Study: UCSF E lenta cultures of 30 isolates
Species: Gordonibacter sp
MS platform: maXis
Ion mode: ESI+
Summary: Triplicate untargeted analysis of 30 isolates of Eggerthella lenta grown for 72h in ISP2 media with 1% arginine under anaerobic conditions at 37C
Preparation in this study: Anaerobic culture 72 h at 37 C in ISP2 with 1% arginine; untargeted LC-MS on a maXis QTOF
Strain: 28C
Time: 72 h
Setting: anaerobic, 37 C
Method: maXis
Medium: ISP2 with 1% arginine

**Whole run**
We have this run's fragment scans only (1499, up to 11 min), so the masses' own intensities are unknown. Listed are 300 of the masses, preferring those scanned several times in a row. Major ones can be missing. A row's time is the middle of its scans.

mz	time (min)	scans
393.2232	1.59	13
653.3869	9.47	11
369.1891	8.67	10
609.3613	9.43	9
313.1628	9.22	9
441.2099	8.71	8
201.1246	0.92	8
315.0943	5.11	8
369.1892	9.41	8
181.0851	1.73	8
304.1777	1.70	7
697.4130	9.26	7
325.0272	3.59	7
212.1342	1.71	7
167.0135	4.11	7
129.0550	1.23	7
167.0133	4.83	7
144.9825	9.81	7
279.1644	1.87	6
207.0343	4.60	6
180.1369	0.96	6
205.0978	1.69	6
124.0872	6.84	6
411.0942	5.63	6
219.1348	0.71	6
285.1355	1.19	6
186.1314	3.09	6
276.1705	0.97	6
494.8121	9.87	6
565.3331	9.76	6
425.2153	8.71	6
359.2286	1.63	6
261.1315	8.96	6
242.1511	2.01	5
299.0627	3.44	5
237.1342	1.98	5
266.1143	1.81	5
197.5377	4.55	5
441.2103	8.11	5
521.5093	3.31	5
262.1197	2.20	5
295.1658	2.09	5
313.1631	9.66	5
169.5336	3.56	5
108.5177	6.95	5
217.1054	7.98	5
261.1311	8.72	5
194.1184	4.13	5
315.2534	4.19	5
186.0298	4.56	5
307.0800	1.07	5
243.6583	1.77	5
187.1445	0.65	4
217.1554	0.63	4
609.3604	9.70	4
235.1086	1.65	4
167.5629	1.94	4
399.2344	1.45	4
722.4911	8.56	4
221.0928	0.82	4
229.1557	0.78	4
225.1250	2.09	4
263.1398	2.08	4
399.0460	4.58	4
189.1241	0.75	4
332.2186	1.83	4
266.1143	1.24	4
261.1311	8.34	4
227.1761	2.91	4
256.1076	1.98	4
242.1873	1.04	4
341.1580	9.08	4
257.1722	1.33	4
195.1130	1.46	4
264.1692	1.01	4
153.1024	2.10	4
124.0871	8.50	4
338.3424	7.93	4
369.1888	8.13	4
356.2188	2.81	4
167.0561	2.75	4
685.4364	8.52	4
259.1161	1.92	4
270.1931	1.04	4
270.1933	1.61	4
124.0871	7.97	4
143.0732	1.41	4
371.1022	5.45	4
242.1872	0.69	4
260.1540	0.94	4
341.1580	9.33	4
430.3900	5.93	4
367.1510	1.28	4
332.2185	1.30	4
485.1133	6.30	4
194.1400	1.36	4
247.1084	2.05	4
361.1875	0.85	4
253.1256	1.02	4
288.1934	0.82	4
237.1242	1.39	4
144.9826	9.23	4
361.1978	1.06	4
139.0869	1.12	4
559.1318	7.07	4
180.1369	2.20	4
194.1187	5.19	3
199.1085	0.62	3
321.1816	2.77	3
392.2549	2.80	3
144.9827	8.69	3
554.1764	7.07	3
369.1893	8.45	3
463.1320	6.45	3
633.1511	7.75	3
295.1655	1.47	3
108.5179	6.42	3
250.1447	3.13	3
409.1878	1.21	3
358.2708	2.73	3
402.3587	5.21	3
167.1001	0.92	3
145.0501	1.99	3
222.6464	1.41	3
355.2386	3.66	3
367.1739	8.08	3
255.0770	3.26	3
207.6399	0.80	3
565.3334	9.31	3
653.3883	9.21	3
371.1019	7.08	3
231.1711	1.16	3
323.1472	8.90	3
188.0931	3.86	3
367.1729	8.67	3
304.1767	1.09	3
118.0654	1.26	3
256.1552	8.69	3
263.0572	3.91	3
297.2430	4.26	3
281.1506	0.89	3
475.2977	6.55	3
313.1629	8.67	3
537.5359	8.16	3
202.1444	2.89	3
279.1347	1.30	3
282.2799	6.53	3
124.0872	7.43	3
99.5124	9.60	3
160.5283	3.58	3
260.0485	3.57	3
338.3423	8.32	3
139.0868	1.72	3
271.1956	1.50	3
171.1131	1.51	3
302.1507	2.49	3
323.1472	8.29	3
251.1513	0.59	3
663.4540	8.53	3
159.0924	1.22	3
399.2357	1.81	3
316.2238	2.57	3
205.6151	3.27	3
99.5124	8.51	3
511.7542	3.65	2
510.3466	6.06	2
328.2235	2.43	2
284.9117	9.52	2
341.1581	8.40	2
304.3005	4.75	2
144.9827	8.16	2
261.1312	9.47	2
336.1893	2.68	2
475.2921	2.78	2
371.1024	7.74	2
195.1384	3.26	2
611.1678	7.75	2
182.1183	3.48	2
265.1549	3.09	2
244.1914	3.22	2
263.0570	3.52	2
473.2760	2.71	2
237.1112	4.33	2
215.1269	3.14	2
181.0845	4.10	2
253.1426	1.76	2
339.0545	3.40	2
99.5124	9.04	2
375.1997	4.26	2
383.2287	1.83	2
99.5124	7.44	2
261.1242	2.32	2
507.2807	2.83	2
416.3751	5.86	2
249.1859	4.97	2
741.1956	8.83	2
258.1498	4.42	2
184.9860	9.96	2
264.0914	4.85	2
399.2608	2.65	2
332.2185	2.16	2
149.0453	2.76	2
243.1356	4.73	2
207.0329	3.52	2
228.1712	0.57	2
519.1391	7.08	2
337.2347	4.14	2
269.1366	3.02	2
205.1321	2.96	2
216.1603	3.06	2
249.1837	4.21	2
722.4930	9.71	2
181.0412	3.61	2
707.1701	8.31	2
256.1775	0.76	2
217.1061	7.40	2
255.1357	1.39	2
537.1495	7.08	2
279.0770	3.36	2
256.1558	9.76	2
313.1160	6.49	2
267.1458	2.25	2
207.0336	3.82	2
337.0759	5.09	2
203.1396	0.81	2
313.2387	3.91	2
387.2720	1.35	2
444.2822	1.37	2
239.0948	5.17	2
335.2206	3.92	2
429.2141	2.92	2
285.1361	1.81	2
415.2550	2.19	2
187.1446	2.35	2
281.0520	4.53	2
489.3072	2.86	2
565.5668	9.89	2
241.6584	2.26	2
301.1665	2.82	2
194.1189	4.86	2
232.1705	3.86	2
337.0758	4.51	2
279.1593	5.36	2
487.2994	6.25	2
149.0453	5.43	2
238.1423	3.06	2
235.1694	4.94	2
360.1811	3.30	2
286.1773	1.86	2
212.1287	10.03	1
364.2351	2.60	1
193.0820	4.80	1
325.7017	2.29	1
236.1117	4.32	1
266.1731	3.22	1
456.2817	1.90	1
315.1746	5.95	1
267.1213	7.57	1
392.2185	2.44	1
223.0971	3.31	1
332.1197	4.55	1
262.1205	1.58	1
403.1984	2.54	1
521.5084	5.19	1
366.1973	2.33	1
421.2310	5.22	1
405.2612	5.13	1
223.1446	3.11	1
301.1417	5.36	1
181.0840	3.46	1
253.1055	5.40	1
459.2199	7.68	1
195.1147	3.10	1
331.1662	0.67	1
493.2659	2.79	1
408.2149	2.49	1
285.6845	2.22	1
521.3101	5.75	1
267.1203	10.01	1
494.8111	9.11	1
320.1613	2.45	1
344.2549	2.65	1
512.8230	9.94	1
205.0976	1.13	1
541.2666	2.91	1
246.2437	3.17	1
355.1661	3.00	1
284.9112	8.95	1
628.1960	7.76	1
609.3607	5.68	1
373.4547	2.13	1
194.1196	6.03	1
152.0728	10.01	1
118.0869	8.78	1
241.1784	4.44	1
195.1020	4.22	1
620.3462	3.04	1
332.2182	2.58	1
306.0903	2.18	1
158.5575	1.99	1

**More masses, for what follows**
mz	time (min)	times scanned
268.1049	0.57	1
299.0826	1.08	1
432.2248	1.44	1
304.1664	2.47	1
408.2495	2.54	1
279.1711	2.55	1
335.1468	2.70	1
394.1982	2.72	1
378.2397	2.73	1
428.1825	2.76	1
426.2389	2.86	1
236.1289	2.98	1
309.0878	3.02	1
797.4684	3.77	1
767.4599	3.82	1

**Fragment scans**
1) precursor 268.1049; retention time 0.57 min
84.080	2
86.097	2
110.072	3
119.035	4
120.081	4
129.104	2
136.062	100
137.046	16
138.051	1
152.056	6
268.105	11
Best structure, with high confidence: Adenosine, Nc1ncnc2c1ncn2C1OC(CO)C(O)C1O (C10H13N5O4, [M+H]+). Confidence 0.91. Class: Purine nucleosides.
Structure candidates for C10H13N5O4 [M+H]+, most likely first: Adenosine, Nc1ncnc2c1ncn2C1OC(CO)C(O)C1O 0.91 | none of these 0.09
Annotated peaks: 268.105 = precursor | 152.056 = C5H6N5O+ | 137.046 = C5H5N4O+ | 136.062 = C5H6N5+ protonated adenine | 120.081 = C8H10N+

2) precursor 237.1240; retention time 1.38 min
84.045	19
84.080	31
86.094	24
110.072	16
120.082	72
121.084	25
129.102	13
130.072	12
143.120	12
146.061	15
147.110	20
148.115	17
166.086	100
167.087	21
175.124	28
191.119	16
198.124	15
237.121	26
[M+H]+ of C12H16N2O3; a weak lead is Ala-phe, CC(N)C(=O)NC(Cc1ccccc1)C(=O)O or something close to it. Confidence 0.58.
Structure candidates for C12H16N2O3 [M+H]+, most likely first: Ala-phe, CC(N)C(=O)NC(Cc1ccccc1)C(=O)O 0.21 | beta-Ala-Phe, NCCC(=O)NC(Cc1ccccc1)C(=O)O 0.15 | none of these 0.64
Annotated peaks: 191.119 = C11H15N2O+ (CH2O2 lost) | 175.124 = C11H15N2+ (CH2O3 lost) | 166.086 = C9H12NO2+ (C3H5NO lost) | 146.061 = C9H8NO+ (C3H9NO2 lost) | 129.102 = C6H13N2O+ | 84.080 = C5H10N+ | 84.045 = C4H6NO+

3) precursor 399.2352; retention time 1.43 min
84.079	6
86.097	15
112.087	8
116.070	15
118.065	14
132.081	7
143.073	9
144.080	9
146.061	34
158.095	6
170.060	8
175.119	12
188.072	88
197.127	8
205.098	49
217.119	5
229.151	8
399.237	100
[M+H]+ of C17H30N6O5; a weak lead is Pyroglutamylisoleucylarginine, CCC(C)C(NC(=O)C1CCC(=O)N1)C(=O)NC(CCCN=C(N)N)C(=O)O or something close to it. Confidence 0.65.
Annotated peaks: 399.237 = precursor | 205.098 = C11H13N2O2+ | 188.072 = C11H10NO2+ | 175.119 = C6H15N4O2+ | 170.060 = C11H8NO+ | 146.061 = C9H8NO+ | 144.080 = C10H10N+ | 143.073 = C10H9N+• | 132.081 = C9H10N+ | 118.065 = C8H8N+ | 112.087 = C5H10N3+ | 86.097 = C5H12N+

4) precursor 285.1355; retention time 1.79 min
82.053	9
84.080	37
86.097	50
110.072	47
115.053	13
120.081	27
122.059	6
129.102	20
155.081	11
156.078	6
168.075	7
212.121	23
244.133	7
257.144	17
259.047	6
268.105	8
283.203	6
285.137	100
[M+H]+ of C15H16N4O2; a weak lead is CYCLO(-HIS-PHE), O=C1NC(Cc2cnc[nH]2)C(=O)NC1Cc1ccccc1 or something close to it. Confidence 0.53. Class: Carboxylic acids and derivatives. This scan alone may not settle the call.
Annotated peaks: 285.137 = precursor | 244.133 = C13H16N4O+• | 155.081 = C7H11N2O2+ | 122.059 = C5H6N4+• | 120.081 = C8H10N+ | 110.072 = C5H8N3+ | 86.097 = C5H12N+ | 84.080 = C5H10N+

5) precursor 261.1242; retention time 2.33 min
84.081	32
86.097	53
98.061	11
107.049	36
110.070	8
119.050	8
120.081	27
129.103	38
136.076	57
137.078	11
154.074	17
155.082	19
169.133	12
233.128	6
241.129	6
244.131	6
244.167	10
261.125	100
[M+H]+ of C14H16N2O3; a weak lead is cyclo(tyrosyl-prolyl), O=C1NC(Cc2ccc(O)cc2)C(=O)N2CCCC12 or something close to it. Confidence 0.66. Class: Carboxylic acids and derivatives.
Annotated peaks: 261.125 = precursor | 233.128 = C13H17N2O2+ (CO lost) | 155.082 = C7H11N2O2+ | 154.074 = C7H10N2O2+• | 136.076 = C8H10NO+ | 129.103 = C6H13N2O+ | 120.081 = C8H10N+ | 119.050 = C8H7O+ | 107.049 = C7H7O+ | 98.061 = C5H8NO+ | 86.097 = C5H12N+ | 84.081 = C5H10N+

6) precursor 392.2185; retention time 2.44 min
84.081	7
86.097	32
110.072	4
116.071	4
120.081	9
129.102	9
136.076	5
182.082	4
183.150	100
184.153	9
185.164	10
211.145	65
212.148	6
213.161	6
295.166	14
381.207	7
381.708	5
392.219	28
[M+H]+ of C20H29N3O5; a weak lead is Pro-Leu-Tyr, CC(C)CC(NC(=O)C1CCCN1)C(=O)NC(Cc1ccc(O)cc1)C(=O)O or something close to it. Confidence 0.51.
Structure candidates for C20H29N3O5 [M+H]+, most likely first: Pro-Leu-Tyr, CC(C)CC(NC(=O)C1CCCN1)C(=O)NC(Cc1ccc(O)cc1)C(=O)O 0.13 | Pro-Ile-Tyr, CCC(C)C(NC(=O)C1CCCN1)C(=O)NC(Cc1ccc(O)cc1)C(=O)O 0.07 | none of these 0.80
Annotated peaks: 392.219 = precursor | 295.166 = C15H23N2O4+ (C5H7NO lost) | 213.161 = C11H21N2O2+ | 211.145 = C11H19N2O2+ | 185.164 = C10H21N2O+ | 183.150 = C10H19N2O+ | 182.082 = C9H12NO3+ | 136.076 = C8H10NO+ | 129.102 = C6H13N2O+ | 120.081 = C8H10N+ | 116.071 = C5H10NO2+ | 110.072 = C5H8N3+ | 86.097 = C5H12N+ | 84.081 = C5H10N+

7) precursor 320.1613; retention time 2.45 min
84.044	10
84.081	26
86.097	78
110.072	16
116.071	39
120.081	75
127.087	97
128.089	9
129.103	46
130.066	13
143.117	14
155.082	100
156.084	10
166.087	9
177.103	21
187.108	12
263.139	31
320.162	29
[M+H]+ of C16H21N3O4; a weak lead is Gly-Phe-Pro, NCC(=O)NC(Cc1ccccc1)C(=O)N1CCCC1C(=O)O or something close to it. Confidence 0.50.
Structure candidates for C16H21N3O4 [M+H]+, most likely first: Gly-Phe-Pro, NCC(=O)NC(Cc1ccccc1)C(=O)N1CCCC1C(=O)O 0.10 | Gly-Pro-Phe, NCC(=O)N1CCCC1C(=O)NC(Cc1ccccc1)C(=O)O 0.10 | none of these 0.80
Annotated peaks: 320.162 = precursor | 263.139 = C14H19N2O3+ (C2H3NO lost) | 187.108 = C8H15N2O3+ | 177.103 = C10H13N2O+ | 166.087 = C9H12NO2+ | 155.082 = C7H11N2O2+ | 130.066 = C9H8N+ | 129.103 = C6H13N2O+ | 127.087 = C6H11N2O+ | 120.081 = C8H10N+ | 116.071 = C5H10NO2+ | 110.072 = C5H8N3+ | 86.097 = C5H12N+ | 84.081 = C5H10N+ | 84.044 = C4H6NO+

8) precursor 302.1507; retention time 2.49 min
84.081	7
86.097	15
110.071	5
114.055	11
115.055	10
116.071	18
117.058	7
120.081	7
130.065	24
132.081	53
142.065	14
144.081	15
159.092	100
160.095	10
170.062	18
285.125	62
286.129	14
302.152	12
Elutes with scan 7, and the two masses fit one molecule, C16H21N3O4, as [M+H]+ there and [M+H-H2O]+ here. Going by this scan only: Tentative: trp-pro (C16H19N3O3, [M+H]+), NC(Cc1c[nH]c2ccccc12)C(=O)N1CCCC1C(=O)O, or a close isomer.
Annotated peaks: 302.152 = precursor | 285.125 = C16H17N2O3+ (NH3 lost) | 159.092 = C10H11N2+ | 144.081 = C10H10N+ | 132.081 = C9H10N+

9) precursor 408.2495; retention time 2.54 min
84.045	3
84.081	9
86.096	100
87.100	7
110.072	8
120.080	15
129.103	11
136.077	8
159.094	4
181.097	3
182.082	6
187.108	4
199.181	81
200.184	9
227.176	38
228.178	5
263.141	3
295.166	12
[M+H]+ of C21H33N3O5; probably Leu-Leu-Tyr, CC(C)CC(N)C(=O)NC(CC(C)C)C(=O)NC(Cc1ccc(O)cc1)C(=O)O or a near isomer. Confidence 0.88.
Structure candidates for C21H33N3O5 [M+H]+, most likely first: Leu-Leu-Tyr, CC(C)CC(N)C(=O)NC(CC(C)C)C(=O)NC(Cc1ccc(O)cc1)C(=O)O 0.07 | Leu-Ile-Tyr, CCC(C)C(NC(=O)C(N)CC(C)C)C(=O)NC(Cc1ccc(O)cc1)C(=O)O 0.05 | Ile-Leu-Tyr, CCC(C)C(N)C(=O)NC(CC(C)C)C(=O)NC(Cc1ccc(O)cc1)C(=O)O 0.03 | none of these 0.85
Annotated peaks: 295.166 = C15H23N2O4+ | 227.176 = C12H23N2O2+ | 199.181 = C11H23N2O+ | 182.082 = C9H12NO3+ | 129.103 = C6H13N2O+ | 120.080 = C8H10N+ | 110.072 = C5H8N3+ | 86.096 = C5H12N+ | 84.081 = C5H10N+

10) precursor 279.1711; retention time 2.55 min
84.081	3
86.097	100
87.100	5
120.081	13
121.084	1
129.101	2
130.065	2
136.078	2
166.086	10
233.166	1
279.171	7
[M+H]+ of C15H22N2O3; a weak lead is H-Leu-Phe-OH, CC(C)CC(N)C(=O)NC(Cc1ccccc1)C(=O)O or something close to it. Confidence 0.52. Class: Carboxylic acids and derivatives.
Annotated peaks: 279.171 = precursor | 166.086 = C9H12NO2+ | 120.081 = C8H10N+ | 86.097 = C5H12N+

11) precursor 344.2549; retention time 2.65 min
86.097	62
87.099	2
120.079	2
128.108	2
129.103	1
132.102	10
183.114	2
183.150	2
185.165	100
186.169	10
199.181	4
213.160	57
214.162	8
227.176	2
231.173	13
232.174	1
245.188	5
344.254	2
[M+H]+ of C17H33N3O4; a weak lead is Val-Leu-Ile, CCC(C)C(NC(=O)C(CC(C)C)NC(=O)C(N)C(C)C)C(=O)O or something close to it. Confidence 0.51. Class: Polypeptides.
Annotated peaks: 245.188 = C12H25N2O3+ (C5H9NO lost) | 231.173 = C14H21N3+• | 213.160 = C11H21N2O2+ | 185.165 = C10H21N2O+ | 132.102 = C6H14NO2+ | 86.097 = C5H12N+

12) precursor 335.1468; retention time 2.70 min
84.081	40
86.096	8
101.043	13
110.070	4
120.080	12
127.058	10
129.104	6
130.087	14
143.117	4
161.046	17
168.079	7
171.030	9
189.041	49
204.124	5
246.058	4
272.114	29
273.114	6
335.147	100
[M+H]+ of C14H26N2O3S2; best candidate, uncertain: Lipoyllysine, NC(CCCCNC(=O)CCCCC1CCSS1)C(=O)O. Confidence 0.56. Class: Dithiolanes.
Structure candidates for C14H26N2O3S2 [M+H]+, most likely first: Lipoyllysine, NC(CCCCNC(=O)CCCCC1CCSS1)C(=O)O 0.56 | none of these 0.44
Annotated peaks: 335.147 = precursor | 272.114 = C13H22NOS2+ (CH5NO2 lost) | 189.041 = C8H13OS2+ | 171.030 = C8H11S2+ | 168.079 = C9H12O3+• | 161.046 = C7H13S2+ | 143.117 = C7H15N2O+ | 130.087 = C6H12NO2+ | 127.058 = C7H11S+ | 120.080 = C8H10N+ | 101.043 = C5H9S+ | 86.096 = C5H12N+ | 84.081 = C5H10N+

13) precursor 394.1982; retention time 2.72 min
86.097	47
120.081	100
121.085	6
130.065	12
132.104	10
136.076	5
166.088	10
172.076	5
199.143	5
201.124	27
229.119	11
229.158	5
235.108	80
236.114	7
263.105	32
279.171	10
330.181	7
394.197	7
[M+H]+ of C19H27N3O6; a weak lead is Leu-Phe-Asp, CC(C)CC(N)C(=O)NC(Cc1ccccc1)C(=O)NC(CC(=O)O)C(=O)O or something close to it. Confidence 0.51.
Annotated peaks: 394.197 = precursor | 330.181 = C18H24N3O3+ (CH2O2 + H2O lost) | 279.171 = C15H23N2O3+ | 263.105 = C13H15N2O4+ | 235.108 = C12H15N2O3+ | 229.158 = C16H21O+ | 229.119 = C10H17N2O4+ | 201.124 = C9H17N2O3+ | 199.143 = C10H19N2O2+ | 172.076 = C11H10NO+ | 136.076 = C8H10NO+ | 130.065 = C9H8N+ | 120.081 = C8H10N+ | 86.097 = C5H12N+

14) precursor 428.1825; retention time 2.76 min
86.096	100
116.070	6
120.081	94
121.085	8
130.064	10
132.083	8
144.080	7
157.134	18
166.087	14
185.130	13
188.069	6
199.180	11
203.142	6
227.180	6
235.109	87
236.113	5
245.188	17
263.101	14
[M+H]+ of C22H25N3O6; a weak lead is Asp-Phe-Phe, NC(CC(=O)O)C(=O)NC(Cc1ccccc1)C(=O)NC(Cc1ccccc1)C(=O)O or something close to it. Confidence 0.51.
Annotated peaks: 235.109 = C12H15N2O3+ | 227.180 = C17H23+ | 185.130 = C9H17N2O2+ | 166.087 = C9H12NO2+ | 157.134 = C8H17N2O+ | 130.064 = C9H8N+ | 120.081 = C8H10N+ | 86.096 = C5H12N+

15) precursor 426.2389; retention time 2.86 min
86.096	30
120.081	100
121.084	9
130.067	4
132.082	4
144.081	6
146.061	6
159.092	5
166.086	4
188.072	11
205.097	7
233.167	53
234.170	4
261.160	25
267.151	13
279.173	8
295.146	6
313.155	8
[M+H]+ of C24H31N3O4; a weak lead is Leu-Phe-Phe, CC(C)CC(N)C(=O)NC(Cc1ccccc1)C(=O)NC(Cc1ccccc1)C(=O)O or something close to it. Confidence 0.52. Class: Polypeptides.
Structure candidates for C24H31N3O4 [M+H]+, most likely first: Leu-Phe-Phe, CC(C)CC(N)C(=O)NC(Cc1ccccc1)C(=O)NC(Cc1ccccc1)C(=O)O 0.16 | Phe-Leu-Phe, CC(C)CC(NC(=O)C(N)Cc1ccccc1)C(=O)NC(Cc1ccccc1)C(=O)O 0.06 | Ile-Phe-Phe, CCC(C)C(N)C(=O)NC(Cc1ccccc1)C(=O)NC(Cc1ccccc1)C(=O)O 0.03 | none of these 0.75
Annotated peaks: 313.155 = C18H21N2O3+ | 295.146 = C18H19N2O2+ | 267.151 = C17H19N2O+ | 261.160 = C15H21N2O2+ | 233.167 = C14H21N2O+ | 205.097 = C11H13N2O2+ | 166.086 = C9H12NO2+ | 159.092 = C10H11N2+ | 146.061 = C9H8NO+ | 144.081 = C10H10N+ | 120.081 = C8H10N+ | 86.096 = C5H12N+

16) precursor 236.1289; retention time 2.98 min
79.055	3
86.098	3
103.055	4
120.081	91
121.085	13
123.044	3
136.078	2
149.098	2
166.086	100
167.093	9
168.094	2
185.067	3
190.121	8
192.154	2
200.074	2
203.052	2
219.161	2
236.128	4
Neutral formula C13H17NO3 ([M+H]+); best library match Phe-C4:0, SMILES CCCC(=O)NC(Cc1ccccc1)C(=O)O.
Annotated peaks: 236.128 = precursor | 166.086 = C9H12NO2+ from *NC(Cc1ccccc1)C(=O)O | 120.081 = C8H10N+ phenylalanine immonium | 103.055 = C8H7+

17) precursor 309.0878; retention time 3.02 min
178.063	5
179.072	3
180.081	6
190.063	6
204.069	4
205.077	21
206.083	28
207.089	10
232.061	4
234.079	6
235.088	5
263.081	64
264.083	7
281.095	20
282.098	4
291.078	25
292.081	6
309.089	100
[M+H]+ of C17H12N2O4; best candidate, uncertain: Flazin, O=C(O)c1cc2c([nH]c3ccccc32)c(-c2ccc(CO)o2)n1. Confidence 0.50.
Structure candidates for C17H12N2O4 [M+H]+, most likely first: Flazin, O=C(O)c1cc2c([nH]c3ccccc32)c(-c2ccc(CO)o2)n1 0.50 | O=C1c2ncccc2-c2[nH]c(=O)c3cc(CO)c(CO)cc3c21 0.03 | none of these 0.47
Annotated peaks: 309.089 = precursor | 291.078 = C17H11N2O3+ (H2O lost) | 263.081 = C16H11N2O2+ (CH2O2 lost) | 235.088 = C15H11N2O+ (C2H2O3 lost) | 232.061 = C12H10NO4+ (C5H3N lost) | 206.083 = C14H10N2+• | 205.077 = C14H9N2+ | 180.081 = C13H10N+

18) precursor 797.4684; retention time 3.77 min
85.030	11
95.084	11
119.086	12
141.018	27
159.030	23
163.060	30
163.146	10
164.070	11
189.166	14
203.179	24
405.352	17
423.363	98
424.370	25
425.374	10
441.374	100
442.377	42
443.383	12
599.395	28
[M+H]+ of C42H68O14; a weak lead is Soyasaponin III, CC1(C)CC(O)C2(C)CCC3(C)C(=CCC4C5(C)CCC(OC6OC(C(=O)O)C(O)C(O)C6OC6OC(CO)C(O)C(O)C6O)C(C)(CO)C5CCC43C)C2C1 or something close to it. Confidence 0.52.
Structure candidates for C42H68O14 [M+H]+, most likely first: Soyasaponin III, CC1(C)CC(O)C2(C)CCC3(C)C(=CCC4C5(C)CCC(OC6OC(C(=O)O)C(O)C(O)C6OC6OC(CO)C(O)C(O)C6O)C(C)(CO)C5CCC43C)C2C1 0.38 | CC1(C)CC2C3=CCC4C5(C)CCC(OC6OC(C(=O)O)C(O)C(O)C6OC6OC(CO)C(O)C(O)C6O)C(C)(CO)C5CCC4(C)C3(C)CCC2(C)CC1O 0.13 | none of these 0.49
Annotated peaks: 599.395 = C36H55O7+ | 441.374 = C30H49O2+ | 424.370 = C30H48O+• | 423.363 = C30H47O+ | 405.352 = C30H45+ | 203.179 = C15H23+ | 163.060 = C6H11O5+ | 159.030 = C6H7O5+ | 141.018 = C6H5O4+ | 119.086 = C9H11+ | 85.030 = C4H5O2+

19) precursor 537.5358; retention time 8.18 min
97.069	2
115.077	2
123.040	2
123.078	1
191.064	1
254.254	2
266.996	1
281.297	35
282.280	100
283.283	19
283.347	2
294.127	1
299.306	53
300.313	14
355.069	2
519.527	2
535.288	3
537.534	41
[M+H]+ of C34H68N2O2; a weak lead is N-[2-(hexadecanoylamino)ethyl]hexadecanamide, CCCCCCCCCCCCCCCC(=O)NCCNC(=O)CCCCCCCCCCCCCCC or something close to it. Confidence 0.67.
Annotated peaks: 537.534 = precursor | 299.306 = C18H39N2O+ | 282.280 = C18H36NO+ | 281.297 = C18H37N2+

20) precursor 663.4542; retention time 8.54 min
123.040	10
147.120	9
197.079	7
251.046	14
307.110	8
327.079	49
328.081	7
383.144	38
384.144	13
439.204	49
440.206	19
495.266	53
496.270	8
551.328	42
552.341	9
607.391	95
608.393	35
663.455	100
Level 3: C42H63O4P | [M+H]+ | Tris(2,4-di-tert-butylphenyl)phosphate or isomer | CC(C)(C)c1ccc(OP(=O)(Oc2ccc(C(C)(C)C)cc2C(C)(C)C)Oc2ccc(C(C)(C)C)cc2C(C)(C)C)c(C(C)(C)C)c1. Belongs to Organic phosphoric acids and derivatives.
Annotated peaks: 663.455 = precursor | 607.391 = C38H56O4P+ (C4H8 lost) | 551.328 = C34H48O4P+ | 495.266 = C30H40O4P+ | 439.204 = C26H32O4P+ | 383.144 = C22H24O4P+ | 327.079 = C18H16O4P+

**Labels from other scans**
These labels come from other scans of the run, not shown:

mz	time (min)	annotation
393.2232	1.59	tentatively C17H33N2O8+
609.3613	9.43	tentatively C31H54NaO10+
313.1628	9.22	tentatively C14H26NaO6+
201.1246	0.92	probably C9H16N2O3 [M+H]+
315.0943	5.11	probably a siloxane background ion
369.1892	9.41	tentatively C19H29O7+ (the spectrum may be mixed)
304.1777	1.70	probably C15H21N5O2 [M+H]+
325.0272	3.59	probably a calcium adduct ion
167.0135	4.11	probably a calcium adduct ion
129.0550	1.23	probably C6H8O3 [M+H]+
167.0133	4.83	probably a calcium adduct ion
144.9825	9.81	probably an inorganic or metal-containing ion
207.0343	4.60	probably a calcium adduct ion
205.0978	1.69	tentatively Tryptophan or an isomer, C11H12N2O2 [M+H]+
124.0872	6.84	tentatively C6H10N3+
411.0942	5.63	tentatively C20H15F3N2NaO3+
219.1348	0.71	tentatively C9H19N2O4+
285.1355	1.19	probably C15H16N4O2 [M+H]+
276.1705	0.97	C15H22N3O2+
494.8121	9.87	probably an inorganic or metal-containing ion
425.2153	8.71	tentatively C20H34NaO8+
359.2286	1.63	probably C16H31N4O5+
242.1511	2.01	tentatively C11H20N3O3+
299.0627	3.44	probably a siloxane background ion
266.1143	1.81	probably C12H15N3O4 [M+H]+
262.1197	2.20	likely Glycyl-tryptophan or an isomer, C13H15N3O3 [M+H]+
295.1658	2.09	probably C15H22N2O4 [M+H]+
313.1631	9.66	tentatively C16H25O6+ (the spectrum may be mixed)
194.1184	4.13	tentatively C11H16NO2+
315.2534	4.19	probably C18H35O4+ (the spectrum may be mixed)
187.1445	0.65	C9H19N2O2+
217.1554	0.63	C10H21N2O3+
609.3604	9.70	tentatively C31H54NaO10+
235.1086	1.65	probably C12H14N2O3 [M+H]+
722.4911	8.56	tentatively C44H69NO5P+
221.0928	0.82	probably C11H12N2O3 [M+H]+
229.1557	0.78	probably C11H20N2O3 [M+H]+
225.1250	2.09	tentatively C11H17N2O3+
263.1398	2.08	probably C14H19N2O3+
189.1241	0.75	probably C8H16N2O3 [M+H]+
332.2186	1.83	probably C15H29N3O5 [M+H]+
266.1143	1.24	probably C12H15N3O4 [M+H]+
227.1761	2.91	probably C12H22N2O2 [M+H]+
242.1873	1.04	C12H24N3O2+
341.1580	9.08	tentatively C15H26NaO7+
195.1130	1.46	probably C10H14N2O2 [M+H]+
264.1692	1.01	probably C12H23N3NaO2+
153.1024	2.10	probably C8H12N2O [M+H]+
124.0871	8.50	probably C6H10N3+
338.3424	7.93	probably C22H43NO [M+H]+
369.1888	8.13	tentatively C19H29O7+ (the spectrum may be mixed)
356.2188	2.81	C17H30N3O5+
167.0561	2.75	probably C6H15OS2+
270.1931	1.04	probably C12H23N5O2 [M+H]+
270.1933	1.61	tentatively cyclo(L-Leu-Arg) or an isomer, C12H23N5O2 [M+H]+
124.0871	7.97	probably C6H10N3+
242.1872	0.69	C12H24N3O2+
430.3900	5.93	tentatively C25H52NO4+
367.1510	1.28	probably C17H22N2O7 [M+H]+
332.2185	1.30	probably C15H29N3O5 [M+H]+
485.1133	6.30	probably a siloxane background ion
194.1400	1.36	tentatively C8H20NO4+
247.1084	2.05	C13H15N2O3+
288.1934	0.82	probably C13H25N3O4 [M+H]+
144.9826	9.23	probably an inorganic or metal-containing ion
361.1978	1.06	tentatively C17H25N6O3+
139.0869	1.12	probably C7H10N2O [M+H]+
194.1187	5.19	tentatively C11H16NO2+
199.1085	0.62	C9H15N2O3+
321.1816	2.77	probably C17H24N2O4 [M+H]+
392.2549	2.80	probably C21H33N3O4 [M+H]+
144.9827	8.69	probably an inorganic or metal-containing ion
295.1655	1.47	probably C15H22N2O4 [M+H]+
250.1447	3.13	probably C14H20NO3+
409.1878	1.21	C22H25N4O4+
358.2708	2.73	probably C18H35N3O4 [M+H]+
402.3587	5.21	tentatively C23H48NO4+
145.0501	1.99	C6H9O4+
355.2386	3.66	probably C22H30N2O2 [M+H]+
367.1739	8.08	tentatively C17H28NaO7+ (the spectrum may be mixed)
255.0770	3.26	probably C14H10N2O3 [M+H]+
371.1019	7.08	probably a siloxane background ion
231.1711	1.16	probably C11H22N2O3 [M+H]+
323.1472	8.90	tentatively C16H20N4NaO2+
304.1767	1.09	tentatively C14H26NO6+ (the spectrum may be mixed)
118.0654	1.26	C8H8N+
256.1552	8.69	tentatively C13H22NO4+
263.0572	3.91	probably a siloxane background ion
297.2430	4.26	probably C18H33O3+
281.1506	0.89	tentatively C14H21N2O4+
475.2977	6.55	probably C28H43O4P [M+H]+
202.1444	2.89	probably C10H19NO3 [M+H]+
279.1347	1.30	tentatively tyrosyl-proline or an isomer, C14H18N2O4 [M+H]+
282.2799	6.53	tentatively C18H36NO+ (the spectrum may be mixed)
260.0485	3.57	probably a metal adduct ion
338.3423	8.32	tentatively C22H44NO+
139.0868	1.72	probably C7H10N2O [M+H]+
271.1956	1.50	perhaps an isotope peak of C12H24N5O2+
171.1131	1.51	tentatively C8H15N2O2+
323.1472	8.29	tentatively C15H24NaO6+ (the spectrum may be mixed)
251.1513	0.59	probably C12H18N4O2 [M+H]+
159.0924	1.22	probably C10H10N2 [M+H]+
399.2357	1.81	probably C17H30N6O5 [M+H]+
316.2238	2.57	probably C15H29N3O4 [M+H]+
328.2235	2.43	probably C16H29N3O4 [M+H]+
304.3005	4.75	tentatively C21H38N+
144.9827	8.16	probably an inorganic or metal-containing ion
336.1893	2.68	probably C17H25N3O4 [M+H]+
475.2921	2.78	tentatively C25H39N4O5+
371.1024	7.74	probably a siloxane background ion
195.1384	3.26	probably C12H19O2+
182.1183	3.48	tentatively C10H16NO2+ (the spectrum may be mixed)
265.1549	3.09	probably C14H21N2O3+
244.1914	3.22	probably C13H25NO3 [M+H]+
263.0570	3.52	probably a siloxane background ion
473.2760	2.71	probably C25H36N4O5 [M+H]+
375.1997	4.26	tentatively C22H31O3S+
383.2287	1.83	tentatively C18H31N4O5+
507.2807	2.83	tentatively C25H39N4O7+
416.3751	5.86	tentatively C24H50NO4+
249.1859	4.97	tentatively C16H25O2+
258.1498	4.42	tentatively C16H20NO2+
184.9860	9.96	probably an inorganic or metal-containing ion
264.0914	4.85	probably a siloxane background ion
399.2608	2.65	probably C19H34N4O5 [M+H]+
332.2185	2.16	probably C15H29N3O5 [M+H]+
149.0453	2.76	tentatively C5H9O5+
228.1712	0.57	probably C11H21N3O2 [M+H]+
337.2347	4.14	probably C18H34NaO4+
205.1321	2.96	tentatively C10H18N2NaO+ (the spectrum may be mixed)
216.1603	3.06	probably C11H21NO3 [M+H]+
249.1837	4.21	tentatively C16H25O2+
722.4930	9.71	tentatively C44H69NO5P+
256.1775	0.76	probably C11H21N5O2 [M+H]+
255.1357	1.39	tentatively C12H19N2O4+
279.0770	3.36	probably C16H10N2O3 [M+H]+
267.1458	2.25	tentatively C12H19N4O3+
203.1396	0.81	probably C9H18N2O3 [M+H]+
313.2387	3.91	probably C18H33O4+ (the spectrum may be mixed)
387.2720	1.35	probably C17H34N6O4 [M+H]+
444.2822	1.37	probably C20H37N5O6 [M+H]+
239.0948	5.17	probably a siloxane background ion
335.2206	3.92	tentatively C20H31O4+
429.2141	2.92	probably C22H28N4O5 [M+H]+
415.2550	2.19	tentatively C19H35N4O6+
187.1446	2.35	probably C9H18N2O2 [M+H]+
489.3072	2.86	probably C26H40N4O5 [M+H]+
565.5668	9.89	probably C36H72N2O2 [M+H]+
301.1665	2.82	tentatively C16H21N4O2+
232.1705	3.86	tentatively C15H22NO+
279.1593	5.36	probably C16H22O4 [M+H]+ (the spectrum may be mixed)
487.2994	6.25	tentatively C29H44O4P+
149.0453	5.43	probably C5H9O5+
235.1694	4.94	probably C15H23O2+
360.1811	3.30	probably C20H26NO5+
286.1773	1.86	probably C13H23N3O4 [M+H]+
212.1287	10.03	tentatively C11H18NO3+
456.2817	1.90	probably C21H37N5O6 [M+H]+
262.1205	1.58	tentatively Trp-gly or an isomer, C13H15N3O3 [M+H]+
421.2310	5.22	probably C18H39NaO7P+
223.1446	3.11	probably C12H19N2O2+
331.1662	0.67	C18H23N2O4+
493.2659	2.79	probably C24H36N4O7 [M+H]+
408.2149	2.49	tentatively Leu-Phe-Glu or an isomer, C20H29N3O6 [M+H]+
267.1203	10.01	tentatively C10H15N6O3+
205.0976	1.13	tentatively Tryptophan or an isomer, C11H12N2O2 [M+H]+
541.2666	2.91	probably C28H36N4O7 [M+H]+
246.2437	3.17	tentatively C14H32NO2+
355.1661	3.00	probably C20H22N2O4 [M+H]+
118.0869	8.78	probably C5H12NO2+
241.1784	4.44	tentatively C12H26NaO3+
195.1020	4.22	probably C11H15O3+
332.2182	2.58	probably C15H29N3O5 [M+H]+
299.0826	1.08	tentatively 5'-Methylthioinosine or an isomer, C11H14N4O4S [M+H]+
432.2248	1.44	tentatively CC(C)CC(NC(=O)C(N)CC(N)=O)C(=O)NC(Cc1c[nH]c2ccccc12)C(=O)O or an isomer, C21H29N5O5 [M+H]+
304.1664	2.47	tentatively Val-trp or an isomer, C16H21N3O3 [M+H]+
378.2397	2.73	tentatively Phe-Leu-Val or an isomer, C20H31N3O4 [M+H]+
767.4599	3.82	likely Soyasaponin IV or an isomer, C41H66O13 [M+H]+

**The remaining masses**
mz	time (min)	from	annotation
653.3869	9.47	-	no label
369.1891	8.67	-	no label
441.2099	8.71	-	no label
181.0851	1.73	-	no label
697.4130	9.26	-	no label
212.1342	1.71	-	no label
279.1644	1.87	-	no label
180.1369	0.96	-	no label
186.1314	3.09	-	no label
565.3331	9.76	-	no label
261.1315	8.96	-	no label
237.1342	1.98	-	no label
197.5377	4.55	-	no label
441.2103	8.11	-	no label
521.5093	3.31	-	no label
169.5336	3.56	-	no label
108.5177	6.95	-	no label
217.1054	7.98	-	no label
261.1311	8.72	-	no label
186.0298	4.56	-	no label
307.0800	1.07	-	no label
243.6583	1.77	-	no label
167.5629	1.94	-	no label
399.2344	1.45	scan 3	tentatively Pyroglutamylisoleucylarginine or an isomer, C17H30N6O5 [M+H]+
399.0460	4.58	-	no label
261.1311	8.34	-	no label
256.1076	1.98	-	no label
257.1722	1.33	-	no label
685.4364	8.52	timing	probably [M+Na]+ of the molecule that gives 663.4540 (tentatively Tris(2,4-di-tert-butylphenyl)phosphate or an isomer), usually a lab contaminant
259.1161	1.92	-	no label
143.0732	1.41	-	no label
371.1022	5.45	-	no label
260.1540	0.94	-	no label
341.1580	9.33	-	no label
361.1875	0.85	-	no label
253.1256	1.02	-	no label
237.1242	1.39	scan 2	tentatively Ala-phe or an isomer, C12H16N2O3 [M+H]+
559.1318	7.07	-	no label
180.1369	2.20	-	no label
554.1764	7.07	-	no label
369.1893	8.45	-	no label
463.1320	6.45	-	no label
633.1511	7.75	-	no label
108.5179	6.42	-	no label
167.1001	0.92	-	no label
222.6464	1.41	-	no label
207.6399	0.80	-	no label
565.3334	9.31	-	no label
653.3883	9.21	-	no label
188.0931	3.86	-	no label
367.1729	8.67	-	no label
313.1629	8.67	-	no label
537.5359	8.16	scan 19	tentatively N-[2-(hexadecanoylamino)ethyl]hexadecanamide or an isomer, C34H68N2O2 [M+H]+, usually a lab contaminant
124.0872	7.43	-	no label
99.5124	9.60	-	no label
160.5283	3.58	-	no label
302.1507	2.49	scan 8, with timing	tentatively trp-pro or an isomer, C16H19N3O3 [M+H]+, though it may just be [M+H-H2O]+ of the molecule that gives 320.1613 (tentatively Gly-Phe-Pro or an isomer)
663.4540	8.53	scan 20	tentatively Tris(2,4-di-tert-butylphenyl)phosphate or an isomer, C42H63O4P [M+H]+, usually a lab contaminant
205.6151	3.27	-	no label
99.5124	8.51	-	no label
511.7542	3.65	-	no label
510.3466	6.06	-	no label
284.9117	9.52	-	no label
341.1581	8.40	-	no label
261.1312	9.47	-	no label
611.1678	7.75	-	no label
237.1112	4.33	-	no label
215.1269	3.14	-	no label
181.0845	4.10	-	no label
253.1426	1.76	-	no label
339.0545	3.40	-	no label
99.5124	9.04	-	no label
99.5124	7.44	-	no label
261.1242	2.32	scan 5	tentatively cyclo(tyrosyl-prolyl) or an isomer, C14H16N2O3 [M+H]+
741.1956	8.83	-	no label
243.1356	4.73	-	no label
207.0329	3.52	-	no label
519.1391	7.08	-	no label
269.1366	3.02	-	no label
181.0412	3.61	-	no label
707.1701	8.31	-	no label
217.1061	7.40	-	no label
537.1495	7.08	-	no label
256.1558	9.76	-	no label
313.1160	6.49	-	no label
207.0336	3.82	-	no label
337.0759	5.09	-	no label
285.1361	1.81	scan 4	tentatively CYCLO(-HIS-PHE) or an isomer, C15H16N4O2 [M+H]+
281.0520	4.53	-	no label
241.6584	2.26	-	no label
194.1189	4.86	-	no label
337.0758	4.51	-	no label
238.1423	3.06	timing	probably [M+Na]+ of the molecule that gives 216.1603 (C11H21NO3)
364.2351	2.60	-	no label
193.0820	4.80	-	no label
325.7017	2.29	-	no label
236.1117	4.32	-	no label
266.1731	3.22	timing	probably [M+Na]+ of the molecule that gives 244.1914 (C13H25NO3)
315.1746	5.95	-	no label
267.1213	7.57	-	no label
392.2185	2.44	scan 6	tentatively Pro-Leu-Tyr or an isomer, C20H29N3O5 [M+H]+
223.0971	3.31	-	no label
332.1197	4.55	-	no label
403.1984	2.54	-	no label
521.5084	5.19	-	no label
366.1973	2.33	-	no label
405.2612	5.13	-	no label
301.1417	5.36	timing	probably [M+Na]+ of the molecule that gives 279.1593 (C16H22O4)
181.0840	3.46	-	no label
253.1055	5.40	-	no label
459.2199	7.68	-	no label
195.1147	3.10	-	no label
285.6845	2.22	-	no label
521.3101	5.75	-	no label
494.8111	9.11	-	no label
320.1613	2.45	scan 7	tentatively Gly-Phe-Pro or an isomer, C16H21N3O4 [M+H]+
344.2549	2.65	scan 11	tentatively Val-Leu-Ile or an isomer, C17H33N3O4 [M+H]+
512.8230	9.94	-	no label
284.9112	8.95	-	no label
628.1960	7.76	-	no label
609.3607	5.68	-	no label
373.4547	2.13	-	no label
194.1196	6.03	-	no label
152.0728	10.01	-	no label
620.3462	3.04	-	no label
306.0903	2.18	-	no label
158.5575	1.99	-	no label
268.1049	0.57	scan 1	Adenosine, C10H13N5O4 [M+H]+
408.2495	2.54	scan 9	likely Leu-Leu-Tyr or an isomer, C21H33N3O5 [M+H]+
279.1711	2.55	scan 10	tentatively H-Leu-Phe-OH or an isomer, C15H22N2O3 [M+H]+
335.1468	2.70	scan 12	tentatively Lipoyllysine, C14H26N2O3S2 [M+H]+
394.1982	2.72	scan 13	tentatively Leu-Phe-Asp or an isomer, C19H27N3O6 [M+H]+
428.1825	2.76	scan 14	tentatively Asp-Phe-Phe or an isomer, C22H25N3O6 [M+H]+
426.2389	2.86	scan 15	tentatively Leu-Phe-Phe or an isomer, C24H31N3O4 [M+H]+
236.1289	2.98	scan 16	putatively Phe-C4:0, C13H17NO3 [M+H]+
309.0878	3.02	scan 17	tentatively Flazin, C17H12N2O4 [M+H]+
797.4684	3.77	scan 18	tentatively Soyasaponin III or an isomer, C42H68O14 [M+H]+

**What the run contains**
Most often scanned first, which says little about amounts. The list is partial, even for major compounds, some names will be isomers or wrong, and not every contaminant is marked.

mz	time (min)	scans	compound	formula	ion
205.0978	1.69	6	tentatively Tryptophan or an isomer	C11H12N2O2	[M+H]+
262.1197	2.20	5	likely Glycyl-tryptophan or an isomer	C13H15N3O3	[M+H]+
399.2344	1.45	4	tentatively Pyroglutamylisoleucylarginine or an isomer	C17H30N6O5	[M+H]+
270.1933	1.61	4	tentatively cyclo(L-Leu-Arg) or an isomer	C12H23N5O2	[M+H]+
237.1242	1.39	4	tentatively Ala-phe or an isomer	C12H16N2O3	[M+H]+
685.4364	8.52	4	tentatively Tris(2,4-di-tert-butylphenyl)phosphate or an isomer, usually a lab contaminant	C42H63O4P	probably [M+Na]+
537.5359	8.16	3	tentatively N-[2-(hexadecanoylamino)ethyl]hexadecanamide or an isomer, usually a lab contaminant	C34H68N2O2	[M+H]+
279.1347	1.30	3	tentatively tyrosyl-proline or an isomer	C14H18N2O4	[M+H]+
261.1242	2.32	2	tentatively cyclo(tyrosyl-prolyl) or an isomer	C14H16N2O3	[M+H]+
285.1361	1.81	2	tentatively CYCLO(-HIS-PHE) or an isomer	C15H16N4O2	[M+H]+
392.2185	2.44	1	tentatively Pro-Leu-Tyr or an isomer	C20H29N3O5	[M+H]+
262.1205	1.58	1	tentatively Trp-gly or an isomer	C13H15N3O3	[M+H]+
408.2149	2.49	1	tentatively Leu-Phe-Glu or an isomer	C20H29N3O6	[M+H]+
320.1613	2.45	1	tentatively Gly-Phe-Pro or an isomer	C16H21N3O4	[M+H]+
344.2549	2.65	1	tentatively Val-Leu-Ile or an isomer	C17H33N3O4	[M+H]+
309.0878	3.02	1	tentatively Flazin	C17H12N2O4	[M+H]+
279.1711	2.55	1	tentatively H-Leu-Phe-OH or an isomer	C15H22N2O3	[M+H]+
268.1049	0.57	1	Adenosine	C10H13N5O4	[M+H]+
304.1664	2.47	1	tentatively Val-trp or an isomer	C16H21N3O3	[M+H]+
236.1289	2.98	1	putatively Phe-C4:0	C13H17NO3	[M+H]+
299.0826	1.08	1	tentatively 5'-Methylthioinosine or an isomer	C11H14N4O4S	[M+H]+
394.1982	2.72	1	tentatively Leu-Phe-Asp or an isomer	C19H27N3O6	[M+H]+
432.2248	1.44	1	tentatively CC(C)CC(NC(=O)C(N)CC(N)=O)C(=O)NC(Cc1c[nH]c2ccccc12)C(=O)O or an isomer	C21H29N5O5	[M+H]+
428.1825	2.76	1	tentatively Asp-Phe-Phe or an isomer	C22H25N3O6	[M+H]+
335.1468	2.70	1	tentatively Lipoyllysine	C14H26N2O3S2	[M+H]+
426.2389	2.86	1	tentatively Leu-Phe-Phe or an isomer	C24H31N3O4	[M+H]+
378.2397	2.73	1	tentatively Phe-Leu-Val or an isomer	C20H31N3O4	[M+H]+
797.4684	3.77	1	tentatively Soyasaponin III or an isomer	C42H68O14	[M+H]+
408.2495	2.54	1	likely Leu-Leu-Tyr or an isomer	C21H33N3O5	[M+H]+
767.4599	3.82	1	likely Soyasaponin IV or an isomer	C41H66O13	[M+H]+